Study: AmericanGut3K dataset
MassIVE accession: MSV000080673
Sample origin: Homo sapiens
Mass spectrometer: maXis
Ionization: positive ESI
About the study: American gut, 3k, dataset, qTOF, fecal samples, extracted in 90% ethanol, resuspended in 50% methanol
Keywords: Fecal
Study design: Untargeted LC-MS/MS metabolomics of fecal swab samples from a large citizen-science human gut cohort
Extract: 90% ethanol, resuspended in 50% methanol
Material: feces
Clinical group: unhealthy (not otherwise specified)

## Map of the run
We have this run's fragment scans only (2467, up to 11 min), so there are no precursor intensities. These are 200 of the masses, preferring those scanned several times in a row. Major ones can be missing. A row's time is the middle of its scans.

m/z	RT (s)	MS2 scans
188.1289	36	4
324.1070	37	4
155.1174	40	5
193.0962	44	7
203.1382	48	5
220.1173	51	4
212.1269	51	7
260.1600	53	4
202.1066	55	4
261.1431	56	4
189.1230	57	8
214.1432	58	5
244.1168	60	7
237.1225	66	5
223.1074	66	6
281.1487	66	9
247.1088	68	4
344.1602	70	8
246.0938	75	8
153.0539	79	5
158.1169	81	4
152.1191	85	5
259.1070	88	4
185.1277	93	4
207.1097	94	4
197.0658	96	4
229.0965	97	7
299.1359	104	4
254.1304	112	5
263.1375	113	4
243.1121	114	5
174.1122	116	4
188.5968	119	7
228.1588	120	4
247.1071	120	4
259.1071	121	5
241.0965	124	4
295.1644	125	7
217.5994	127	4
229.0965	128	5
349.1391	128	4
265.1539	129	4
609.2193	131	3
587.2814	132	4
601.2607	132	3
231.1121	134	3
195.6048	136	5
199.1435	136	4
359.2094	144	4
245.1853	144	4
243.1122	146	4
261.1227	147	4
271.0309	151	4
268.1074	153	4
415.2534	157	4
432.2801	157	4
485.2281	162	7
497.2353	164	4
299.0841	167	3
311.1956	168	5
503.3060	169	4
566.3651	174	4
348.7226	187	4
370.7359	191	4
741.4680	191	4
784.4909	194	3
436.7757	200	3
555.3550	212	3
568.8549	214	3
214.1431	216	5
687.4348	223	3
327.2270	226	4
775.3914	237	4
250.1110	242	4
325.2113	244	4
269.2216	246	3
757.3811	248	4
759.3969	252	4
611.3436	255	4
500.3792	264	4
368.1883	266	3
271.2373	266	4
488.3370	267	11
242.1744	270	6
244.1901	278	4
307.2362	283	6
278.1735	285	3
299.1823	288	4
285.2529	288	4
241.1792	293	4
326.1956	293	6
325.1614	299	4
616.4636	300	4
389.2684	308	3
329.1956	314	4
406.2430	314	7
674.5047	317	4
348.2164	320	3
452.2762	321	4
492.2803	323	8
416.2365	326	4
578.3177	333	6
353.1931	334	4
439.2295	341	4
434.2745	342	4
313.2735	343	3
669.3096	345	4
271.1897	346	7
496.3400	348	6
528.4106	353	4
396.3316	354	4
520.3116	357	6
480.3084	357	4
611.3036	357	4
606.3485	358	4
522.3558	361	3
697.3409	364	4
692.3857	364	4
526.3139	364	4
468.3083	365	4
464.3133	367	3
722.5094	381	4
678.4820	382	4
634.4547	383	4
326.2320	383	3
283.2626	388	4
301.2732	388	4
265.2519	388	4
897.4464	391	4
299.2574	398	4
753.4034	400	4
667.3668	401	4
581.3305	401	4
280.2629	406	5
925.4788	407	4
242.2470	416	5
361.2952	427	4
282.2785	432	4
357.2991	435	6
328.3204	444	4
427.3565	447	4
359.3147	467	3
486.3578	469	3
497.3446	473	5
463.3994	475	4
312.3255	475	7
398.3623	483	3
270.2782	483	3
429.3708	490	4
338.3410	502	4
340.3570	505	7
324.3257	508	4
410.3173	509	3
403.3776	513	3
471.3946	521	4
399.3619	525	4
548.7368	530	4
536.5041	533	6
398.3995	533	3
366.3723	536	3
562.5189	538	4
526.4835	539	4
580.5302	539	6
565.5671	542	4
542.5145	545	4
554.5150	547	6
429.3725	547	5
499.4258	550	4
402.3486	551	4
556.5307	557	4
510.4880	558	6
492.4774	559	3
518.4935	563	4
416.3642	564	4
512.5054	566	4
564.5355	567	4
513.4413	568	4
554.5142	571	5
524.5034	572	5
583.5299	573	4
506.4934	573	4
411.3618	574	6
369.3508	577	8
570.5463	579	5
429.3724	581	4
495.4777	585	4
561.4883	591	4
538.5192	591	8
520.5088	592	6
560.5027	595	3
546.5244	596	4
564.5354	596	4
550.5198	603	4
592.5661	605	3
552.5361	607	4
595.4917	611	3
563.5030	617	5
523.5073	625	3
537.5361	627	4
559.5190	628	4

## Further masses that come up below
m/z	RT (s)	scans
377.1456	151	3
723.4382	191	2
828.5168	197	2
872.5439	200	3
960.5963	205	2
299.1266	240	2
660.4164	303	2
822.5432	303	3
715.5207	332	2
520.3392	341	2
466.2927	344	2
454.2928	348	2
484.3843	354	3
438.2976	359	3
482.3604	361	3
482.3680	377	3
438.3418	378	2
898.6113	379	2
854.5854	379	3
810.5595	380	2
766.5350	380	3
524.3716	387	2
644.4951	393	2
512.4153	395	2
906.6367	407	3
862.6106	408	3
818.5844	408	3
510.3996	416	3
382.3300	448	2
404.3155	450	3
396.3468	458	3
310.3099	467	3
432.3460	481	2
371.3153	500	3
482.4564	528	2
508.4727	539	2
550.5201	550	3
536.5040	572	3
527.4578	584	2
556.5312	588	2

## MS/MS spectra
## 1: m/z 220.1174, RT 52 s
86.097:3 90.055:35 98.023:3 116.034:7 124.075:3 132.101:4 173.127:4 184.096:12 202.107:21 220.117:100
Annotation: Formula C9H17NO5, ion [M+H]+. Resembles pantothenic acid (CC(C)(CO)C(O)C(=O)NCCC(=O)O) but not peak for peak; possibly an isomer. Compound class: Organooxygen compounds.
Peaks: 90.055 = C3H8NO2+ | 98.023 = C4H4NO2+ | 116.034 = C4H6NO3+ | 124.075 = C7H10NO+ | 184.096 = C9H14NO3+ (loss of 2 H2O) | 202.107 = C9H16NO4+ (loss of H2O) | 220.117 = precursor

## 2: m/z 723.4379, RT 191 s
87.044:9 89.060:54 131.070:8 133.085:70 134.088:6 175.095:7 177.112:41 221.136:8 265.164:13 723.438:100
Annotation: Tentatively HO-PEG16-OH, OCCOCCOCCOCCOCCOCCOCCOCCOCCOCCOCCOCCOCCOCCOCCOCCO (C32H66O17, [M+H]+). Likely class: Organooxygen compounds.
Possible structures for C32H66O17 [M+H]+ (probability): HO-PEG16-OH, OCCOCCOCCOCCOCCOCCOCCOCCOCCOCCOCCOCCOCCOCCOCCOCCO 70% | other 30%
Peaks: 87.044 = C4H7O2+ | 89.060 = C4H9O2+ | 131.070 = C6H11O3+ | 133.085 = C6H13O3+ | 175.095 = C8H15O4+ | 177.112 = C8H17O4+ | 265.164 = C12H25O6+ | 723.438 = precursor

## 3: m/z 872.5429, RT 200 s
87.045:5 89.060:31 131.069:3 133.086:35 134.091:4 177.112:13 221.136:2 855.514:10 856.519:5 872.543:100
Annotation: Tentatively OCCOCCOCCOCCOCCOCCOCCOCCOCCOCCOCCOCCOCCOCCOCCOCCOCCOCCOCCO (C38H78O20, [M+NH4]+). Likely class: Organooxygen compounds.
Possible structures for C38H78O20 [M+NH4]+ (probability): OCCOCCOCCOCCOCCOCCOCCOCCOCCOCCOCCOCCOCCOCCOCCOCCOCCOCCOCCO 68% | other 32%
Peaks: 89.060 = C4H9O2+ | 131.069 = C6H11O3+ | 133.086 = C6H13O3+ | 177.112 = C8H17O4+ | 855.514 = C38H79O20+ (loss of NH3) | 872.543 = precursor

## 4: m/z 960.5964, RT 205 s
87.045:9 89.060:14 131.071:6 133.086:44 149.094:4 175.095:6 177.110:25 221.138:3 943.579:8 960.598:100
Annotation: [M+NH4]+ of C42H86O22, probably OCCOCCOCCOCCOCCOCCOCCOCCOCCOCCOCCOCCOCCOCCOCCOCCOCCOCCOCCOCCOCCO.
Possible structures for C42H86O22 [M+NH4]+ (probability): OCCOCCOCCOCCOCCOCCOCCOCCOCCOCCOCCOCCOCCOCCOCCOCCOCCOCCOCCOCCOCCO 72% | other 28%
Peaks: 87.045 = C4H7O2+ | 89.060 = C4H9O2+ from *CCOCCO | 133.086 = C6H13O3+ from *CCOCCOCCO | 175.095 = C8H15O4+ | 221.138 = C10H21O5+ from *CCOCCOCCOCCOCCO | 960.598 = precursor

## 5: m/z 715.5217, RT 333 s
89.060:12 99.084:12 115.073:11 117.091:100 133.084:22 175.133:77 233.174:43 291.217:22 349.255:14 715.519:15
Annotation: [M+H]+ of C36H74O13, probably PPG (12), CC(O)COC(C)COC(C)COC(C)COC(C)COC(C)COC(C)COC(C)COC(C)COC(C)COC(C)COC(C)CO. Likely class: Organooxygen compounds.
Possible structures for C36H74O13 [M+H]+ (probability): PPG (12), CC(O)COC(C)COC(C)COC(C)COC(C)COC(C)COC(C)COC(C)COC(C)COC(C)COC(C)COC(C)CO 83% | other 17%
Peaks: 89.060 = C4H9O2+ from *COC(C)CO | 117.091 = C6H13O2+ | 175.133 = C9H19O3+ | 233.174 = C12H25O4+ | 291.217 = C15H31O5+ | 715.519 = precursor

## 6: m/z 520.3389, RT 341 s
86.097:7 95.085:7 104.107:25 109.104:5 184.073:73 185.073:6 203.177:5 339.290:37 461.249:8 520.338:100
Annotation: [M+H]+ of LPC 18:2, C26H50NO7P (rule-based lipid annotation).
Peaks: 86.097 = C5H12N+ | 95.085 = C7H11+ | 104.107 = C5H14NO+ | 184.073 = C5H15NO4P+ | 339.290 = C21H39O3+ | 520.338 = precursor

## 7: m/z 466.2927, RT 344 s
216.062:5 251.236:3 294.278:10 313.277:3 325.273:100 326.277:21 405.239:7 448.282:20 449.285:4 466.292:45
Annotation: [M+H]+ of LPE 17:1, C22H44NO7P (rule-based lipid annotation).
Peaks: 216.062 = C5H15NO6P+ | 294.278 = C19H36NO+ | 325.273 = C20H37O3+ | 405.239 = C20H38O6P+ (loss of C2H7NO) | 448.282 = C22H43NO6P+ (loss of H2O) | 466.292 = precursor

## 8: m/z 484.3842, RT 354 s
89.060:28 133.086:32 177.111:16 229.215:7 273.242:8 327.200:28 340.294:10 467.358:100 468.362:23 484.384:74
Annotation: Tentatively CCCCCCCCCCOCCOCCOCCOCCOCCOCCOCCO or a related isomer (C24H50O8, [M+NH4]+). Likely class: Organooxygen compounds.
Peaks: 89.060 = C4H9O2+ | 133.086 = C6H13O3+ | 229.215 = C14H29O2+ | 327.200 = C14H31O8+ | 467.358 = C24H51O8+ (loss of NH3) | 484.384 = precursor

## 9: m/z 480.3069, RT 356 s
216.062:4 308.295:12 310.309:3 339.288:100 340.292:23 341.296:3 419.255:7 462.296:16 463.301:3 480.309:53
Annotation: LPE 18:1, C23H46NO7P, [M+H]+; lysophosphatidylethanolamine by its class-specific fragments.
Peaks: 216.062 = C5H15NO6P+ | 308.295 = C20H38NO+ | 339.288 = C21H39O3+ | 419.255 = C21H40O6P+ (loss of C2H7NO) | 462.296 = C23H45NO6P+ (loss of H2O) | 480.309 = precursor

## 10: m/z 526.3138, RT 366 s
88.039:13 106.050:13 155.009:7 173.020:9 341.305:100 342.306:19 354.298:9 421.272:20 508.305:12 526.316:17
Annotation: Tentative: LPS 18:0 (C24H48NO9P, [M+H]+). Belongs to lysophosphatidylserine.
Peaks: 106.050 = C3H8NO3+ | 155.009 = C3H8O5P+ | 173.020 = C3H10O6P+ | 341.305 = C21H41O3+ | 354.298 = C21H40NO3+ | 421.272 = C21H42O6P+ | 526.316 = precursor

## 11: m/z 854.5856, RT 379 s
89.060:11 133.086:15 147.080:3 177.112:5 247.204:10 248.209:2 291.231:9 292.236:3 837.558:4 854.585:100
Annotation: Tentatively CCCCCCCCCc1ccc(OCCOCCOCCOCCOCCOCCOCCOCCOCCOCCOCCOCCOCCOCCO)cc1 or a related isomer (C43H80O15, [M+NH4]+).
Possible structures for C43H80O15 [M+NH4]+ (probability): CCCCCCCCCc1ccc(OCCOCCOCCOCCOCCOCCOCCOCCOCCOCCOCCOCCOCCOCCO)cc1 41% | CCCCCCC(C)(C)c1ccc(OCCOCCOCCOCCOCCOCCOCCOCCOCCOCCOCCOCCOCCOCCO)cc1 19% | other 40%
Peaks: 89.060 = C4H9O2+ | 133.086 = C6H13O3+ | 147.080 = C10H11O+ | 177.112 = C8H17O4+ | 247.204 = C17H27O+ | 291.231 = C19H31O2+ | 837.558 = C43H81O15+ (loss of NH3) | 854.585 = precursor

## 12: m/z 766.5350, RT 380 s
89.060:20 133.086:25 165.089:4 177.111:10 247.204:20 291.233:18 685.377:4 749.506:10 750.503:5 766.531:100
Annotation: Tentatively CCCCCCCCCc1ccc(OCCOCCOCCOCCOCCOCCOCCOCCOCCOCCOCCOCCO)cc1 or a related isomer (C39H72O13, [M+NH4]+).
Possible structures for C39H72O13 [M+NH4]+ (probability): CCCCCCCCCc1ccc(OCCOCCOCCOCCOCCOCCOCCOCCOCCOCCOCCOCCO)cc1 33% | CCCCCCC(C)(C)c1ccc(OCCOCCOCCOCCOCCOCCOCCOCCOCCOCCOCCOCCO)cc1 4% | other 63%
Peaks: 89.060 = C4H9O2+ | 133.086 = C6H13O3+ | 177.111 = C8H17O4+ | 247.204 = C17H27O+ | 749.506 = C39H73O13+ (loss of NH3) | 766.531 = precursor

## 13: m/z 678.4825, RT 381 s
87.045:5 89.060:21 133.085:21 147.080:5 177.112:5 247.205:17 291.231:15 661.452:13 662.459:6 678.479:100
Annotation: Tentatively CCCCCCCCCc1ccc(OCCOCCOCCOCCOCCOCCOCCOCCOCCOCCO)cc1 or a related isomer (C35H64O11, [M+NH4]+).
Possible structures for C35H64O11 [M+NH4]+ (probability): CCCCCCCCCc1ccc(OCCOCCOCCOCCOCCOCCOCCOCCOCCOCCO)cc1 27% | CCCCCCC(C)(C)c1ccc(OCCOCCOCCOCCOCCOCCOCCOCCOCCOCCO)cc1 16% | CC(C)CC(C)CC(C)c1ccc(OCCOCCOCCOCCOCCOCCOCCOCCOCCOCCO)cc1 4% | other 53%
Peaks: 89.060 = C4H9O2+ | 133.085 = C6H13O3+ | 147.080 = C10H11O+ | 177.112 = C8H17O4+ | 247.205 = C17H27O+ | 291.231 = C19H31O2+ | 661.452 = C35H65O11+ (loss of NH3) | 678.479 = precursor

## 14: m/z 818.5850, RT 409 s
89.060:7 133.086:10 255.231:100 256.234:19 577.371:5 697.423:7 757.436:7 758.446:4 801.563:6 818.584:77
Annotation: Tentatively CCCCCCCCCCCCCC(=O)OCCOCCOCCOCCOCCOCCOCCOCCOCCOCCOCCOCCOCCO or a related isomer (C40H80O15, [M+NH4]+).
Peaks: 89.060 = C4H9O2+ | 133.086 = C6H13O3+ | 255.231 = C16H31O2+ | 818.584 = precursor

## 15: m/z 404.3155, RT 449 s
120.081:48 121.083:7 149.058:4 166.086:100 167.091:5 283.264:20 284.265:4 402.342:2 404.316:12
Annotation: Phe-C16:0, C25H41NO3, [M+H]+, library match (level 2). SMILES C(CCCCCCCC)CCCCCCC(=O)NC(Cc1ccccc1)C(=O)O The spectrum does not place double bonds or branches.
Peaks: 120.081 = C8H10N+ | 166.086 = C9H12NO2+ | 404.316 = precursor

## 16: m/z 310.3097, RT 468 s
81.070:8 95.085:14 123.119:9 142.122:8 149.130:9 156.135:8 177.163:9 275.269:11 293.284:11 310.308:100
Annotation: Likely the lipid FA 20:1 amide (C20H39NO, [M+H]+).

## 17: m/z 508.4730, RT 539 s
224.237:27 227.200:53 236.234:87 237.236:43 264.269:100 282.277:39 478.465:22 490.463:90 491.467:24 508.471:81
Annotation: [M+H]+ of Cer 18:1;O2/14:1, C32H61NO3 (rule-based lipid annotation).
Peaks: 224.237 = C15H30N+ | 227.200 = C14H27O2+ | 264.269 = C18H34N+ | 282.277 = C18H36NO+ | 508.471 = precursor

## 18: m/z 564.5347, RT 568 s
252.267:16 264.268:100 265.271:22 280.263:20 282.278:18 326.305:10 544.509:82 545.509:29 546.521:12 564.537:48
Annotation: Fragments are those of a ceramide. Mass fits Cer 18:1;O2/18:1, C36H69NO3, as [M+H]+.
Peaks: 252.267 = C17H34N+ | 264.268 = C18H34N+ | 280.263 = C18H34NO+ | 282.278 = C18H36NO+ | 326.305 = C20H40NO2+ | 546.521 = C36H68NO2+ (loss of H2O) | 564.537 = precursor

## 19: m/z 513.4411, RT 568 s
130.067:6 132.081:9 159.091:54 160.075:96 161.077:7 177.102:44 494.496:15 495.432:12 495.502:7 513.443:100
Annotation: Likely N-[2-(5-hydroxy-1H-indol-3-yl)ethyl]tricosanamide, CCCCCCCCCCCCCCCCCCCCCCC(=O)NCCc1c[nH]c2ccc(O)cc12 or a close isomer (C33H56N2O2, [M+H]+). Likely class: Indoles and derivatives.
Peaks: 132.081 = C9H10N+ | 159.091 = C10H11N2+ | 160.075 = C10H10NO+ | 177.102 = C10H13N2O+ | 495.432 = C33H55N2O+ (loss of H2O) | 513.443 = precursor

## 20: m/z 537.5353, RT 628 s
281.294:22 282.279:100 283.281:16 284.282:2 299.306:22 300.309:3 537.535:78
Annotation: Tentatively N-[2-(hexadecanoylamino)ethyl]hexadecanamide, CCCCCCCCCCCCCCCC(=O)NCCNC(=O)CCCCCCCCCCCCCCC or a related isomer (C34H68N2O2, [M+H]+). Likely class: Fatty Acyls.
Peaks: 281.294 = C18H37N2+ | 282.279 = C18H36NO+ | 299.306 = C18H39N2O+ | 537.535 = precursor

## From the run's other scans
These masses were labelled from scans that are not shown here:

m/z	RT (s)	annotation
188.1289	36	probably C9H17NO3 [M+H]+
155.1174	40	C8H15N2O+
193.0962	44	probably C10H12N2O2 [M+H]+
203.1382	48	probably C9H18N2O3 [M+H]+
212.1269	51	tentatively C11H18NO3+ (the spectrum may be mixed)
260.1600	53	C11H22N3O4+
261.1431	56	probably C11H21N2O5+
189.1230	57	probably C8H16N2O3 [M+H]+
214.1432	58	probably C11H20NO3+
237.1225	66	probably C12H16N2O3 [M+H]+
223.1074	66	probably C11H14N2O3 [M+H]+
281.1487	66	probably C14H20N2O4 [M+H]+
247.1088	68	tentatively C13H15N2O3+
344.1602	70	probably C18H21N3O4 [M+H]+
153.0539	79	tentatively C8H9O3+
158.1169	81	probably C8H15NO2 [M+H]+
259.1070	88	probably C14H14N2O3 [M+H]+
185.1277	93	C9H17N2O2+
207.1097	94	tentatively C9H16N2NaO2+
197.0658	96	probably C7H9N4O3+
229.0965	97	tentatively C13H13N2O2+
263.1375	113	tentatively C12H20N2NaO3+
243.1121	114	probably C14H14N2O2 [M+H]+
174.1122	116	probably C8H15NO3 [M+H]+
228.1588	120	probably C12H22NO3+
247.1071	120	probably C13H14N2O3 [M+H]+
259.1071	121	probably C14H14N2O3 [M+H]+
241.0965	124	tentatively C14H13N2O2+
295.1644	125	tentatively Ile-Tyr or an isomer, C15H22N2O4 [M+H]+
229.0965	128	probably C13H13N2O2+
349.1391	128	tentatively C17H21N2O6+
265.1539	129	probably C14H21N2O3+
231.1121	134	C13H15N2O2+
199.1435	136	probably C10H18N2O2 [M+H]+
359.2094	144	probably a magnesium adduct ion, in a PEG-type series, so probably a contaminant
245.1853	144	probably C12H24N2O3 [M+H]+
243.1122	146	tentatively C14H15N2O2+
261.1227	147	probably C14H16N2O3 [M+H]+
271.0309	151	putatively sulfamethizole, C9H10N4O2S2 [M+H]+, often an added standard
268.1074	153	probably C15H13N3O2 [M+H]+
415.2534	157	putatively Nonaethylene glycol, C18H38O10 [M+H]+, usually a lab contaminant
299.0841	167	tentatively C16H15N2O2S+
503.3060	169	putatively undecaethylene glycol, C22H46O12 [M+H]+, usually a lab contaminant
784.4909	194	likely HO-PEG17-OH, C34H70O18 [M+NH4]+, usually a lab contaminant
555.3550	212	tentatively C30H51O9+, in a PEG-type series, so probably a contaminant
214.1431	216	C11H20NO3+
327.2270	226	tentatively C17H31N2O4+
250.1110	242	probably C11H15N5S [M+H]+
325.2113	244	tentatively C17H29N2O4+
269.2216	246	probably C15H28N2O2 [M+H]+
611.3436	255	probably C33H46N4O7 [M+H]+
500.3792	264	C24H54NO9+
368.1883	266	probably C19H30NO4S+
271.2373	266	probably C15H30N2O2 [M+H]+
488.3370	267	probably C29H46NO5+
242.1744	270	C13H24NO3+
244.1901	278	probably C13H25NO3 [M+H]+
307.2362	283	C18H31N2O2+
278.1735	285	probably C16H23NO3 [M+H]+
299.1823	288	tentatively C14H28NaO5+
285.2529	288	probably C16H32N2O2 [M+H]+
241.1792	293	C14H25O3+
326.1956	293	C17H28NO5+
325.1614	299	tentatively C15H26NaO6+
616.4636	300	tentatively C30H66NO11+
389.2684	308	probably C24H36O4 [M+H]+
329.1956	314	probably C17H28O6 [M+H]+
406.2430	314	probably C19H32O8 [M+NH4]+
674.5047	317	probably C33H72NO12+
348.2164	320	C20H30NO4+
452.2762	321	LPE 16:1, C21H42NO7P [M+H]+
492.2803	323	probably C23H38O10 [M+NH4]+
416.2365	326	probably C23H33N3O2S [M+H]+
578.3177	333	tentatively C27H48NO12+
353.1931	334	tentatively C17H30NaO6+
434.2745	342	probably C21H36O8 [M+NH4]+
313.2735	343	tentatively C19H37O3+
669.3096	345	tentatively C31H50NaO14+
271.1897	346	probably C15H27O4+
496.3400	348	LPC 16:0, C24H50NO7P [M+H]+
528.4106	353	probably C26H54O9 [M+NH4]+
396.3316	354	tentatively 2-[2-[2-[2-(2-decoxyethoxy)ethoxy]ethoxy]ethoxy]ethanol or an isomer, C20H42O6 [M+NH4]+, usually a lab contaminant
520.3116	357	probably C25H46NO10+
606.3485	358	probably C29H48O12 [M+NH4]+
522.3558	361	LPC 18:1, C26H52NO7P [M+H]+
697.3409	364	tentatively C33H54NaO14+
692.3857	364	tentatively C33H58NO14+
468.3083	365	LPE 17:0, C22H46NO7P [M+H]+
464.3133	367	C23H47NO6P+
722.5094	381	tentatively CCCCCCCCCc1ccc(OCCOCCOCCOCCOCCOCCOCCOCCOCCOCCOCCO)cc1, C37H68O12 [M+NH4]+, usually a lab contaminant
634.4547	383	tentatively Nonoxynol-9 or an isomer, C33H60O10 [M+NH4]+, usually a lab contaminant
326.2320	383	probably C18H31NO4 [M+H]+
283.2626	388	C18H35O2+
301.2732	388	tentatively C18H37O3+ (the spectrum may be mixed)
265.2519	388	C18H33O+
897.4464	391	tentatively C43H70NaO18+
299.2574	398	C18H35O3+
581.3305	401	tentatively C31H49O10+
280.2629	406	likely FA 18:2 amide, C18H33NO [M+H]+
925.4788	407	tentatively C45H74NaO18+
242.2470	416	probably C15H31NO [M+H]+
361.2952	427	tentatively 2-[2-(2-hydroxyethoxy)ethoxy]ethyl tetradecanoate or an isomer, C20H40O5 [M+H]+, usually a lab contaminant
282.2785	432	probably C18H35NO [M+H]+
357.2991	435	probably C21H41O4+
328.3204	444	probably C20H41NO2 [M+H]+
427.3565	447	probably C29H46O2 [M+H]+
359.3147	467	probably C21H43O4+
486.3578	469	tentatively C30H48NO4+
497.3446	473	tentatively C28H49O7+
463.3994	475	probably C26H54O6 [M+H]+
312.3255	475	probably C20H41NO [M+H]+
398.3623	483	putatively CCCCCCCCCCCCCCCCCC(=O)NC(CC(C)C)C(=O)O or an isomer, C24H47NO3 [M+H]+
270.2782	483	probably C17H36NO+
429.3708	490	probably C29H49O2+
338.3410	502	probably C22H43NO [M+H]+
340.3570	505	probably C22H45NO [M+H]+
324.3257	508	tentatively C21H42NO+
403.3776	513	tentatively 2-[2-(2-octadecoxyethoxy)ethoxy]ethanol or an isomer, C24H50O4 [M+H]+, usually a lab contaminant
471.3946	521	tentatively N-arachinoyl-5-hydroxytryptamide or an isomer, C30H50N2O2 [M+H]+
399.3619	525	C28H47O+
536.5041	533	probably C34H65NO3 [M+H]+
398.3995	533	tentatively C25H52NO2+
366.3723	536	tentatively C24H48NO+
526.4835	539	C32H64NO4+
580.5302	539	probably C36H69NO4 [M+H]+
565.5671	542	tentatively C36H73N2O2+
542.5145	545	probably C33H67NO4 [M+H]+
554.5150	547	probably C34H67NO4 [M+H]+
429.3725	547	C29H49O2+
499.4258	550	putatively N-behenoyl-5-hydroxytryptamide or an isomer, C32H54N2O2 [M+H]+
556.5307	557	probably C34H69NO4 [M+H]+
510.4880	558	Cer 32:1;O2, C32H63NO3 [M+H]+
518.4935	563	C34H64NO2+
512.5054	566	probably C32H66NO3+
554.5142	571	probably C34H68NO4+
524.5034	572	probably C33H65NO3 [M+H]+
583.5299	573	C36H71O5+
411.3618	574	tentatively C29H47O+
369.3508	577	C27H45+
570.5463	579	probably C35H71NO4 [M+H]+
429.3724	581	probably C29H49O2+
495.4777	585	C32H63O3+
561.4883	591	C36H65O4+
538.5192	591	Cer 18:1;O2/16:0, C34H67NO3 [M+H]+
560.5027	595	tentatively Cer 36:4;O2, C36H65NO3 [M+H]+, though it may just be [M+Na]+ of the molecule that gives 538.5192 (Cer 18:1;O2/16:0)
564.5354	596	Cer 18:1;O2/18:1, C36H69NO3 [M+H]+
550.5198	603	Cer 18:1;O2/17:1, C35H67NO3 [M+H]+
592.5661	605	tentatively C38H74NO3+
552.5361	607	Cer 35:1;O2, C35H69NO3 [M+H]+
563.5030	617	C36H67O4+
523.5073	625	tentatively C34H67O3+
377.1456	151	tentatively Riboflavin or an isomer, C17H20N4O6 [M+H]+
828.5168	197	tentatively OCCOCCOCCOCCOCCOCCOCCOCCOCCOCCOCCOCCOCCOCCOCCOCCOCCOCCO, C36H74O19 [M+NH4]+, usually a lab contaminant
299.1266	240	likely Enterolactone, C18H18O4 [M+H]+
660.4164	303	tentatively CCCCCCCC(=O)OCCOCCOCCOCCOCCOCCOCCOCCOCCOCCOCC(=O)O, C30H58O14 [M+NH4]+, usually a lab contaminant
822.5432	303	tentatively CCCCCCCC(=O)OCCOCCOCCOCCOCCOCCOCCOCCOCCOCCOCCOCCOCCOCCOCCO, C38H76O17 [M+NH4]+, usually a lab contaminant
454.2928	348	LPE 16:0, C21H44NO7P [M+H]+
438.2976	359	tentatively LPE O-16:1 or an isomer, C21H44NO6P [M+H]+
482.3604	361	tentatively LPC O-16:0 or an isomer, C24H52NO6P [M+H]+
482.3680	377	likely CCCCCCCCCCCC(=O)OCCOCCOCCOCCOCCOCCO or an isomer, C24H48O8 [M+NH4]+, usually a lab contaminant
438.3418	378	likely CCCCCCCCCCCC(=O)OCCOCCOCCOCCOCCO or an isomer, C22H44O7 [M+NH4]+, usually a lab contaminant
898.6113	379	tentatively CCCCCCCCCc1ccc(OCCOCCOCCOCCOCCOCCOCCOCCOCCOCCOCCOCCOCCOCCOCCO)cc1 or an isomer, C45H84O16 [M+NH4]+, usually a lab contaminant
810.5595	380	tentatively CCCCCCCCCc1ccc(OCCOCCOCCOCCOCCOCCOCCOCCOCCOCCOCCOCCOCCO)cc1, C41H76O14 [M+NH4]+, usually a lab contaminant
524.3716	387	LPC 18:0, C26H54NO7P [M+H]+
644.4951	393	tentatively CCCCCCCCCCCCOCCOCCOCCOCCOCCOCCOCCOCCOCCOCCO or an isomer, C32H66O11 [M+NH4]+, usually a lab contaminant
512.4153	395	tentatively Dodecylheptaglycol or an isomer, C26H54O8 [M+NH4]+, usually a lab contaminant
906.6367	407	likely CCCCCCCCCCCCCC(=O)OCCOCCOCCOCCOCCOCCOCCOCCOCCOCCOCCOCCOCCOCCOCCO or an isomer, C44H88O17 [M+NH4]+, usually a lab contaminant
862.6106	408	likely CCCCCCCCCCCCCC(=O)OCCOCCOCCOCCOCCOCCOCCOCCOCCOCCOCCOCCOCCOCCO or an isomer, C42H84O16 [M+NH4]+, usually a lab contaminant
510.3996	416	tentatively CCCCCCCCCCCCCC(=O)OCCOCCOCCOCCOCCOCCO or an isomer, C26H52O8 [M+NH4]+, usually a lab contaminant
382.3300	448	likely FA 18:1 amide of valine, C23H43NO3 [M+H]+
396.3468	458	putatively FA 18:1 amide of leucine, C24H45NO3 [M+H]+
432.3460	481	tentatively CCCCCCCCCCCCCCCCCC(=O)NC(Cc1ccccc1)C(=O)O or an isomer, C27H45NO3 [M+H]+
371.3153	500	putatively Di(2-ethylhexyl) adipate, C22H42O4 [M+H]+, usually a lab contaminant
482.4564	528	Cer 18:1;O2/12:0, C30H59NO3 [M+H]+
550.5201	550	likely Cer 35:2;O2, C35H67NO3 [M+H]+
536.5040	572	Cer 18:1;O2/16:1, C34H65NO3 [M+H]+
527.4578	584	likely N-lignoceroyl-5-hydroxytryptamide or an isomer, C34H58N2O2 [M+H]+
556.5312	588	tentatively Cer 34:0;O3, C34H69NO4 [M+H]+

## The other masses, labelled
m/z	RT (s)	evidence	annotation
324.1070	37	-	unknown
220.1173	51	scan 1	tentatively pantothenic acid or an isomer, C9H17NO5 [M+H]+
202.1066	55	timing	probably [M+H-H2O]+ of the molecule that gives 220.1173 (tentatively pantothenic acid or an isomer)
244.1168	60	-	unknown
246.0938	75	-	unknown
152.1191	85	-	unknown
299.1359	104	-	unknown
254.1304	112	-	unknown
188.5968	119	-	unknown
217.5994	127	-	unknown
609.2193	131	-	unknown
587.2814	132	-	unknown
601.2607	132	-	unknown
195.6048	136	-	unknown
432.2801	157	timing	probably [M+NH4]+ of the molecule that gives 415.2534 (putatively Nonaethylene glycol), usually a lab contaminant
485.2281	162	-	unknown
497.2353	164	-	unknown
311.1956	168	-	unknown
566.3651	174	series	likely a PEG-type polymer or detergent, one of a series 44.026 Da apart in neutral mass
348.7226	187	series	likely a PEG-type polymer or detergent, one of a series 44.026 Da apart in neutral mass
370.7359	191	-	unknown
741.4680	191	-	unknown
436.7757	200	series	likely a PEG-type polymer or detergent, one of a series 44.026 Da apart in neutral mass
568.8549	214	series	likely a PEG-type polymer or detergent, one of a series 44.026 Da apart in neutral mass
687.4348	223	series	likely a PEG-type polymer or detergent, one of a series 44.026 Da apart in neutral mass
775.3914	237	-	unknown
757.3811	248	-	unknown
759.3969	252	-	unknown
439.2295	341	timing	probably [M+Na]+ of the molecule that gives 434.2745 (C21H36O8)
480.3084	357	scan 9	LPE 18:1, C23H46NO7P [M+H]+
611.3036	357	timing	probably [M+Na]+ of the molecule that gives 606.3485 (C29H48O12)
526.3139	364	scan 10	tentatively LPS 18:0 or an isomer, C24H48NO9P [M+H]+
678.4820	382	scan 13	tentatively CCCCCCCCCc1ccc(OCCOCCOCCOCCOCCOCCOCCOCCOCCOCCO)cc1 or an isomer, C35H64O11 [M+NH4]+, usually a lab contaminant
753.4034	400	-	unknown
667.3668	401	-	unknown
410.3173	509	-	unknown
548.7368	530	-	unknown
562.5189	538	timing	probably [M+H-H2O]+ of the molecule that gives 580.5302 (C36H69NO4)
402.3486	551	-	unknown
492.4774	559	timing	probably [M+H-H2O]+ of the molecule that gives 510.4880 (Cer 32:1;O2)
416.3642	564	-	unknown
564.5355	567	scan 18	Cer 18:1;O2/18:1, C36H69NO3 [M+H]+
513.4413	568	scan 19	likely N-[2-(5-hydroxy-1H-indol-3-yl)ethyl]tricosanamide or an isomer, C33H56N2O2 [M+H]+
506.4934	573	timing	probably [M+H-H2O]+ of the molecule that gives 524.5034 (C33H65NO3)
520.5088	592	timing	probably [M+H-H2O]+ of the molecule that gives 538.5192 (Cer 18:1;O2/16:0)
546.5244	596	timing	probably [M+H-H2O]+ of the molecule that gives 564.5354 (Cer 18:1;O2/18:1)
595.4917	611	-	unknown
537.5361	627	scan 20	tentatively N-[2-(hexadecanoylamino)ethyl]hexadecanamide or an isomer, C34H68N2O2 [M+H]+, usually a lab contaminant
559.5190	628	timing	probably [M+Na]+ of the molecule that gives 537.5361 (tentatively N-[2-(hexadecanoylamino)ethyl]hexadecanamide or an isomer), usually a lab contaminant
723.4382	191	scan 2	tentatively HO-PEG16-OH, C32H66O17 [M+H]+, usually a lab contaminant
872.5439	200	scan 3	tentatively OCCOCCOCCOCCOCCOCCOCCOCCOCCOCCOCCOCCOCCOCCOCCOCCOCCOCCOCCO, C38H78O20 [M+NH4]+, usually a lab contaminant
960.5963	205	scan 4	likely OCCOCCOCCOCCOCCOCCOCCOCCOCCOCCOCCOCCOCCOCCOCCOCCOCCOCCOCCOCCOCCO, C42H86O22 [M+NH4]+, usually a lab contaminant
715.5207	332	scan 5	likely PPG (12), C36H74O13 [M+H]+, usually a lab contaminant
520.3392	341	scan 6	LPC 18:2, C26H50NO7P [M+H]+
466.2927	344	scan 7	LPE 17:1, C22H44NO7P [M+H]+
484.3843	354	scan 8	tentatively CCCCCCCCCCOCCOCCOCCOCCOCCOCCOCCO or an isomer, C24H50O8 [M+NH4]+, usually a lab contaminant
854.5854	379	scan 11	tentatively CCCCCCCCCc1ccc(OCCOCCOCCOCCOCCOCCOCCOCCOCCOCCOCCOCCOCCOCCO)cc1 or an isomer, C43H80O15 [M+NH4]+, usually a lab contaminant
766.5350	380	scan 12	tentatively CCCCCCCCCc1ccc(OCCOCCOCCOCCOCCOCCOCCOCCOCCOCCOCCOCCO)cc1 or an isomer, C39H72O13 [M+NH4]+, usually a lab contaminant
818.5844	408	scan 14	tentatively CCCCCCCCCCCCCC(=O)OCCOCCOCCOCCOCCOCCOCCOCCOCCOCCOCCOCCOCCO or an isomer, C40H80O15 [M+NH4]+, usually a lab contaminant
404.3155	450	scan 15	putatively Phe-C16:0 or an isomer, C25H41NO3 [M+H]+
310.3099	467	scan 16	likely FA 20:1 amide, C20H39NO [M+H]+
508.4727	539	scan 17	Cer 18:1;O2/14:1, C32H61NO3 [M+H]+

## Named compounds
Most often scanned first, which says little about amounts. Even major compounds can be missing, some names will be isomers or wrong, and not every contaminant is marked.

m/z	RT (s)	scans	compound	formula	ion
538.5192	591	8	Cer 18:1;O2/16:0	C34H67NO3	[M+H]+
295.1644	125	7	tentatively Ile-Tyr or an isomer	C15H22N2O4	[M+H]+
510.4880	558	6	Cer 32:1;O2	C32H63NO3	[M+H]+
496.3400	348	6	LPC 16:0	C24H50NO7P	[M+H]+
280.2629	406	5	likely FA 18:2 amide	C18H33NO	[M+H]+
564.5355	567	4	Cer 18:1;O2/18:1	C36H69NO3	[M+H]+
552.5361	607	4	Cer 35:1;O2	C35H69NO3	[M+H]+
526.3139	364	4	tentatively LPS 18:0 or an isomer	C24H48NO9P	[M+H]+
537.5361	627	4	tentatively N-[2-(hexadecanoylamino)ethyl]hexadecanamide or an isomer, usually a lab contaminant	C34H68N2O2	[M+H]+
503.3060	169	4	putatively undecaethylene glycol, usually a lab contaminant	C22H46O12	[M+H]+
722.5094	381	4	tentatively CCCCCCCCCc1ccc(OCCOCCOCCOCCOCCOCCOCCOCCOCCOCCOCCO)cc1, usually a lab contaminant	C37H68O12	[M+NH4]+
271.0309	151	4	putatively sulfamethizole, often an added standard	C9H10N4O2S2	[M+H]+
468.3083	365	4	LPE 17:0	C22H46NO7P	[M+H]+
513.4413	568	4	likely N-[2-(5-hydroxy-1H-indol-3-yl)ethyl]tricosanamide or an isomer	C33H56N2O2	[M+H]+
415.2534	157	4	putatively Nonaethylene glycol, usually a lab contaminant	C18H38O10	[M+H]+
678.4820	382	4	tentatively CCCCCCCCCc1ccc(OCCOCCOCCOCCOCCOCCOCCOCCOCCOCCO)cc1 or an isomer, usually a lab contaminant	C35H64O11	[M+NH4]+
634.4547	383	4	tentatively Nonoxynol-9 or an isomer, usually a lab contaminant	C33H60O10	[M+NH4]+
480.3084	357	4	LPE 18:1	C23H46NO7P	[M+H]+
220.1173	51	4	tentatively pantothenic acid or an isomer	C9H17NO5	[M+H]+
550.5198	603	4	Cer 18:1;O2/17:1	C35H67NO3	[M+H]+
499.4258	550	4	putatively N-behenoyl-5-hydroxytryptamide or an isomer	C32H54N2O2	[M+H]+
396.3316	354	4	tentatively 2-[2-[2-[2-(2-decoxyethoxy)ethoxy]ethoxy]ethoxy]ethanol or an isomer, usually a lab contaminant	C20H42O6	[M+NH4]+
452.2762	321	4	LPE 16:1	C21H42NO7P	[M+H]+
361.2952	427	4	tentatively 2-[2-(2-hydroxyethoxy)ethoxy]ethyl tetradecanoate or an isomer, usually a lab contaminant	C20H40O5	[M+H]+
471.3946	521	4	tentatively N-arachinoyl-5-hydroxytryptamide or an isomer	C30H50N2O2	[M+H]+
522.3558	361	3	LPC 18:1	C26H52NO7P	[M+H]+
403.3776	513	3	tentatively 2-[2-(2-octadecoxyethoxy)ethoxy]ethanol or an isomer, usually a lab contaminant	C24H50O4	[M+H]+
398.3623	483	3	putatively CCCCCCCCCCCCCCCCCC(=O)NC(CC(C)C)C(=O)O or an isomer	C24H47NO3	[M+H]+
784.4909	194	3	likely HO-PEG17-OH, usually a lab contaminant	C34H70O18	[M+NH4]+
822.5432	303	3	tentatively CCCCCCCC(=O)OCCOCCOCCOCCOCCOCCOCCOCCOCCOCCOCCOCCOCCOCCOCCO, usually a lab contaminant	C38H76O17	[M+NH4]+
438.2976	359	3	tentatively LPE O-16:1 or an isomer	C21H44NO6P	[M+H]+
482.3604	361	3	tentatively LPC O-16:0 or an isomer	C24H52NO6P	[M+H]+
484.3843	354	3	tentatively CCCCCCCCCCOCCOCCOCCOCCOCCOCCOCCO or an isomer, usually a lab contaminant	C24H50O8	[M+NH4]+
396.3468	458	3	putatively FA 18:1 amide of leucine	C24H45NO3	[M+H]+
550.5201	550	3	likely Cer 35:2;O2	C35H67NO3	[M+H]+
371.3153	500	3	putatively Di(2-ethylhexyl) adipate, usually a lab contaminant	C22H42O4	[M+H]+
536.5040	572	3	Cer 18:1;O2/16:1	C34H65NO3	[M+H]+
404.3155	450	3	putatively Phe-C16:0 or an isomer	C25H41NO3	[M+H]+
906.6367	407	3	likely CCCCCCCCCCCCCC(=O)OCCOCCOCCOCCOCCOCCOCCOCCOCCOCCOCCOCCOCCOCCOCCO or an isomer, usually a lab contaminant	C44H88O17	[M+NH4]+
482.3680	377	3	likely CCCCCCCCCCCC(=O)OCCOCCOCCOCCOCCOCCO or an isomer, usually a lab contaminant	C24H48O8	[M+NH4]+
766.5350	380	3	tentatively CCCCCCCCCc1ccc(OCCOCCOCCOCCOCCOCCOCCOCCOCCOCCOCCOCCO)cc1 or an isomer, usually a lab contaminant	C39H72O13	[M+NH4]+
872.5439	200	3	tentatively OCCOCCOCCOCCOCCOCCOCCOCCOCCOCCOCCOCCOCCOCCOCCOCCOCCOCCOCCO, usually a lab contaminant	C38H78O20	[M+NH4]+
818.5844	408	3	tentatively CCCCCCCCCCCCCC(=O)OCCOCCOCCOCCOCCOCCOCCOCCOCCOCCOCCOCCOCCO or an isomer, usually a lab contaminant	C40H80O15	[M+NH4]+
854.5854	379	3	tentatively CCCCCCCCCc1ccc(OCCOCCOCCOCCOCCOCCOCCOCCOCCOCCOCCOCCOCCOCCO)cc1 or an isomer, usually a lab contaminant	C43H80O15	[M+NH4]+
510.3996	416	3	tentatively CCCCCCCCCCCCCC(=O)OCCOCCOCCOCCOCCOCCO or an isomer, usually a lab contaminant	C26H52O8	[M+NH4]+
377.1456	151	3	tentatively Riboflavin or an isomer	C17H20N4O6	[M+H]+
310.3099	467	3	likely FA 20:1 amide	C20H39NO	[M+H]+
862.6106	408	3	likely CCCCCCCCCCCCCC(=O)OCCOCCOCCOCCOCCOCCOCCOCCOCCOCCOCCOCCOCCOCCO or an isomer, usually a lab contaminant	C42H84O16	[M+NH4]+
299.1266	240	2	likely Enterolactone	C18H18O4	[M+H]+
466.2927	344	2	LPE 17:1	C22H44NO7P	[M+H]+
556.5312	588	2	tentatively Cer 34:0;O3	C34H69NO4	[M+H]+
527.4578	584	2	likely N-lignoceroyl-5-hydroxytryptamide or an isomer	C34H58N2O2	[M+H]+
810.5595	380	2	tentatively CCCCCCCCCc1ccc(OCCOCCOCCOCCOCCOCCOCCOCCOCCOCCOCCOCCOCCO)cc1, usually a lab contaminant	C41H76O14	[M+NH4]+
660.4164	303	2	tentatively CCCCCCCC(=O)OCCOCCOCCOCCOCCOCCOCCOCCOCCOCCOCC(=O)O, usually a lab contaminant	C30H58O14	[M+NH4]+
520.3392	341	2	LPC 18:2	C26H50NO7P	[M+H]+
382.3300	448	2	likely FA 18:1 amide of valine	C23H43NO3	[M+H]+
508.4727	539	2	Cer 18:1;O2/14:1	C32H61NO3	[M+H]+
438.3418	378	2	likely CCCCCCCCCCCC(=O)OCCOCCOCCOCCOCCO or an isomer, usually a lab contaminant	C22H44O7	[M+NH4]+
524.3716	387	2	LPC 18:0	C26H54NO7P	[M+H]+
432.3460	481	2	tentatively CCCCCCCCCCCCCCCCCC(=O)NC(Cc1ccccc1)C(=O)O or an isomer	C27H45NO3	[M+H]+
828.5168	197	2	tentatively OCCOCCOCCOCCOCCOCCOCCOCCOCCOCCOCCOCCOCCOCCOCCOCCOCCOCCO, usually a lab contaminant	C36H74O19	[M+NH4]+
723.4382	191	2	tentatively HO-PEG16-OH, usually a lab contaminant	C32H66O17	[M+H]+
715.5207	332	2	likely PPG (12), usually a lab contaminant	C36H74O13	[M+H]+
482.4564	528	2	Cer 18:1;O2/12:0	C30H59NO3	[M+H]+
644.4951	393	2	tentatively CCCCCCCCCCCCOCCOCCOCCOCCOCCOCCOCCOCCOCCOCCO or an isomer, usually a lab contaminant	C32H66O11	[M+NH4]+
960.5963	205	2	likely OCCOCCOCCOCCOCCOCCOCCOCCOCCOCCOCCOCCOCCOCCOCCOCCOCCOCCOCCOCCOCCO, usually a lab contaminant	C42H86O22	[M+NH4]+
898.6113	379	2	tentatively CCCCCCCCCc1ccc(OCCOCCOCCOCCOCCOCCOCCOCCOCCOCCOCCOCCOCCOCCOCCO)cc1 or an isomer, usually a lab contaminant	C45H84O16	[M+NH4]+
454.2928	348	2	LPE 16:0	C21H44NO7P	[M+H]+
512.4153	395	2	tentatively Dodecylheptaglycol or an isomer, usually a lab contaminant	C26H54O8	[M+NH4]+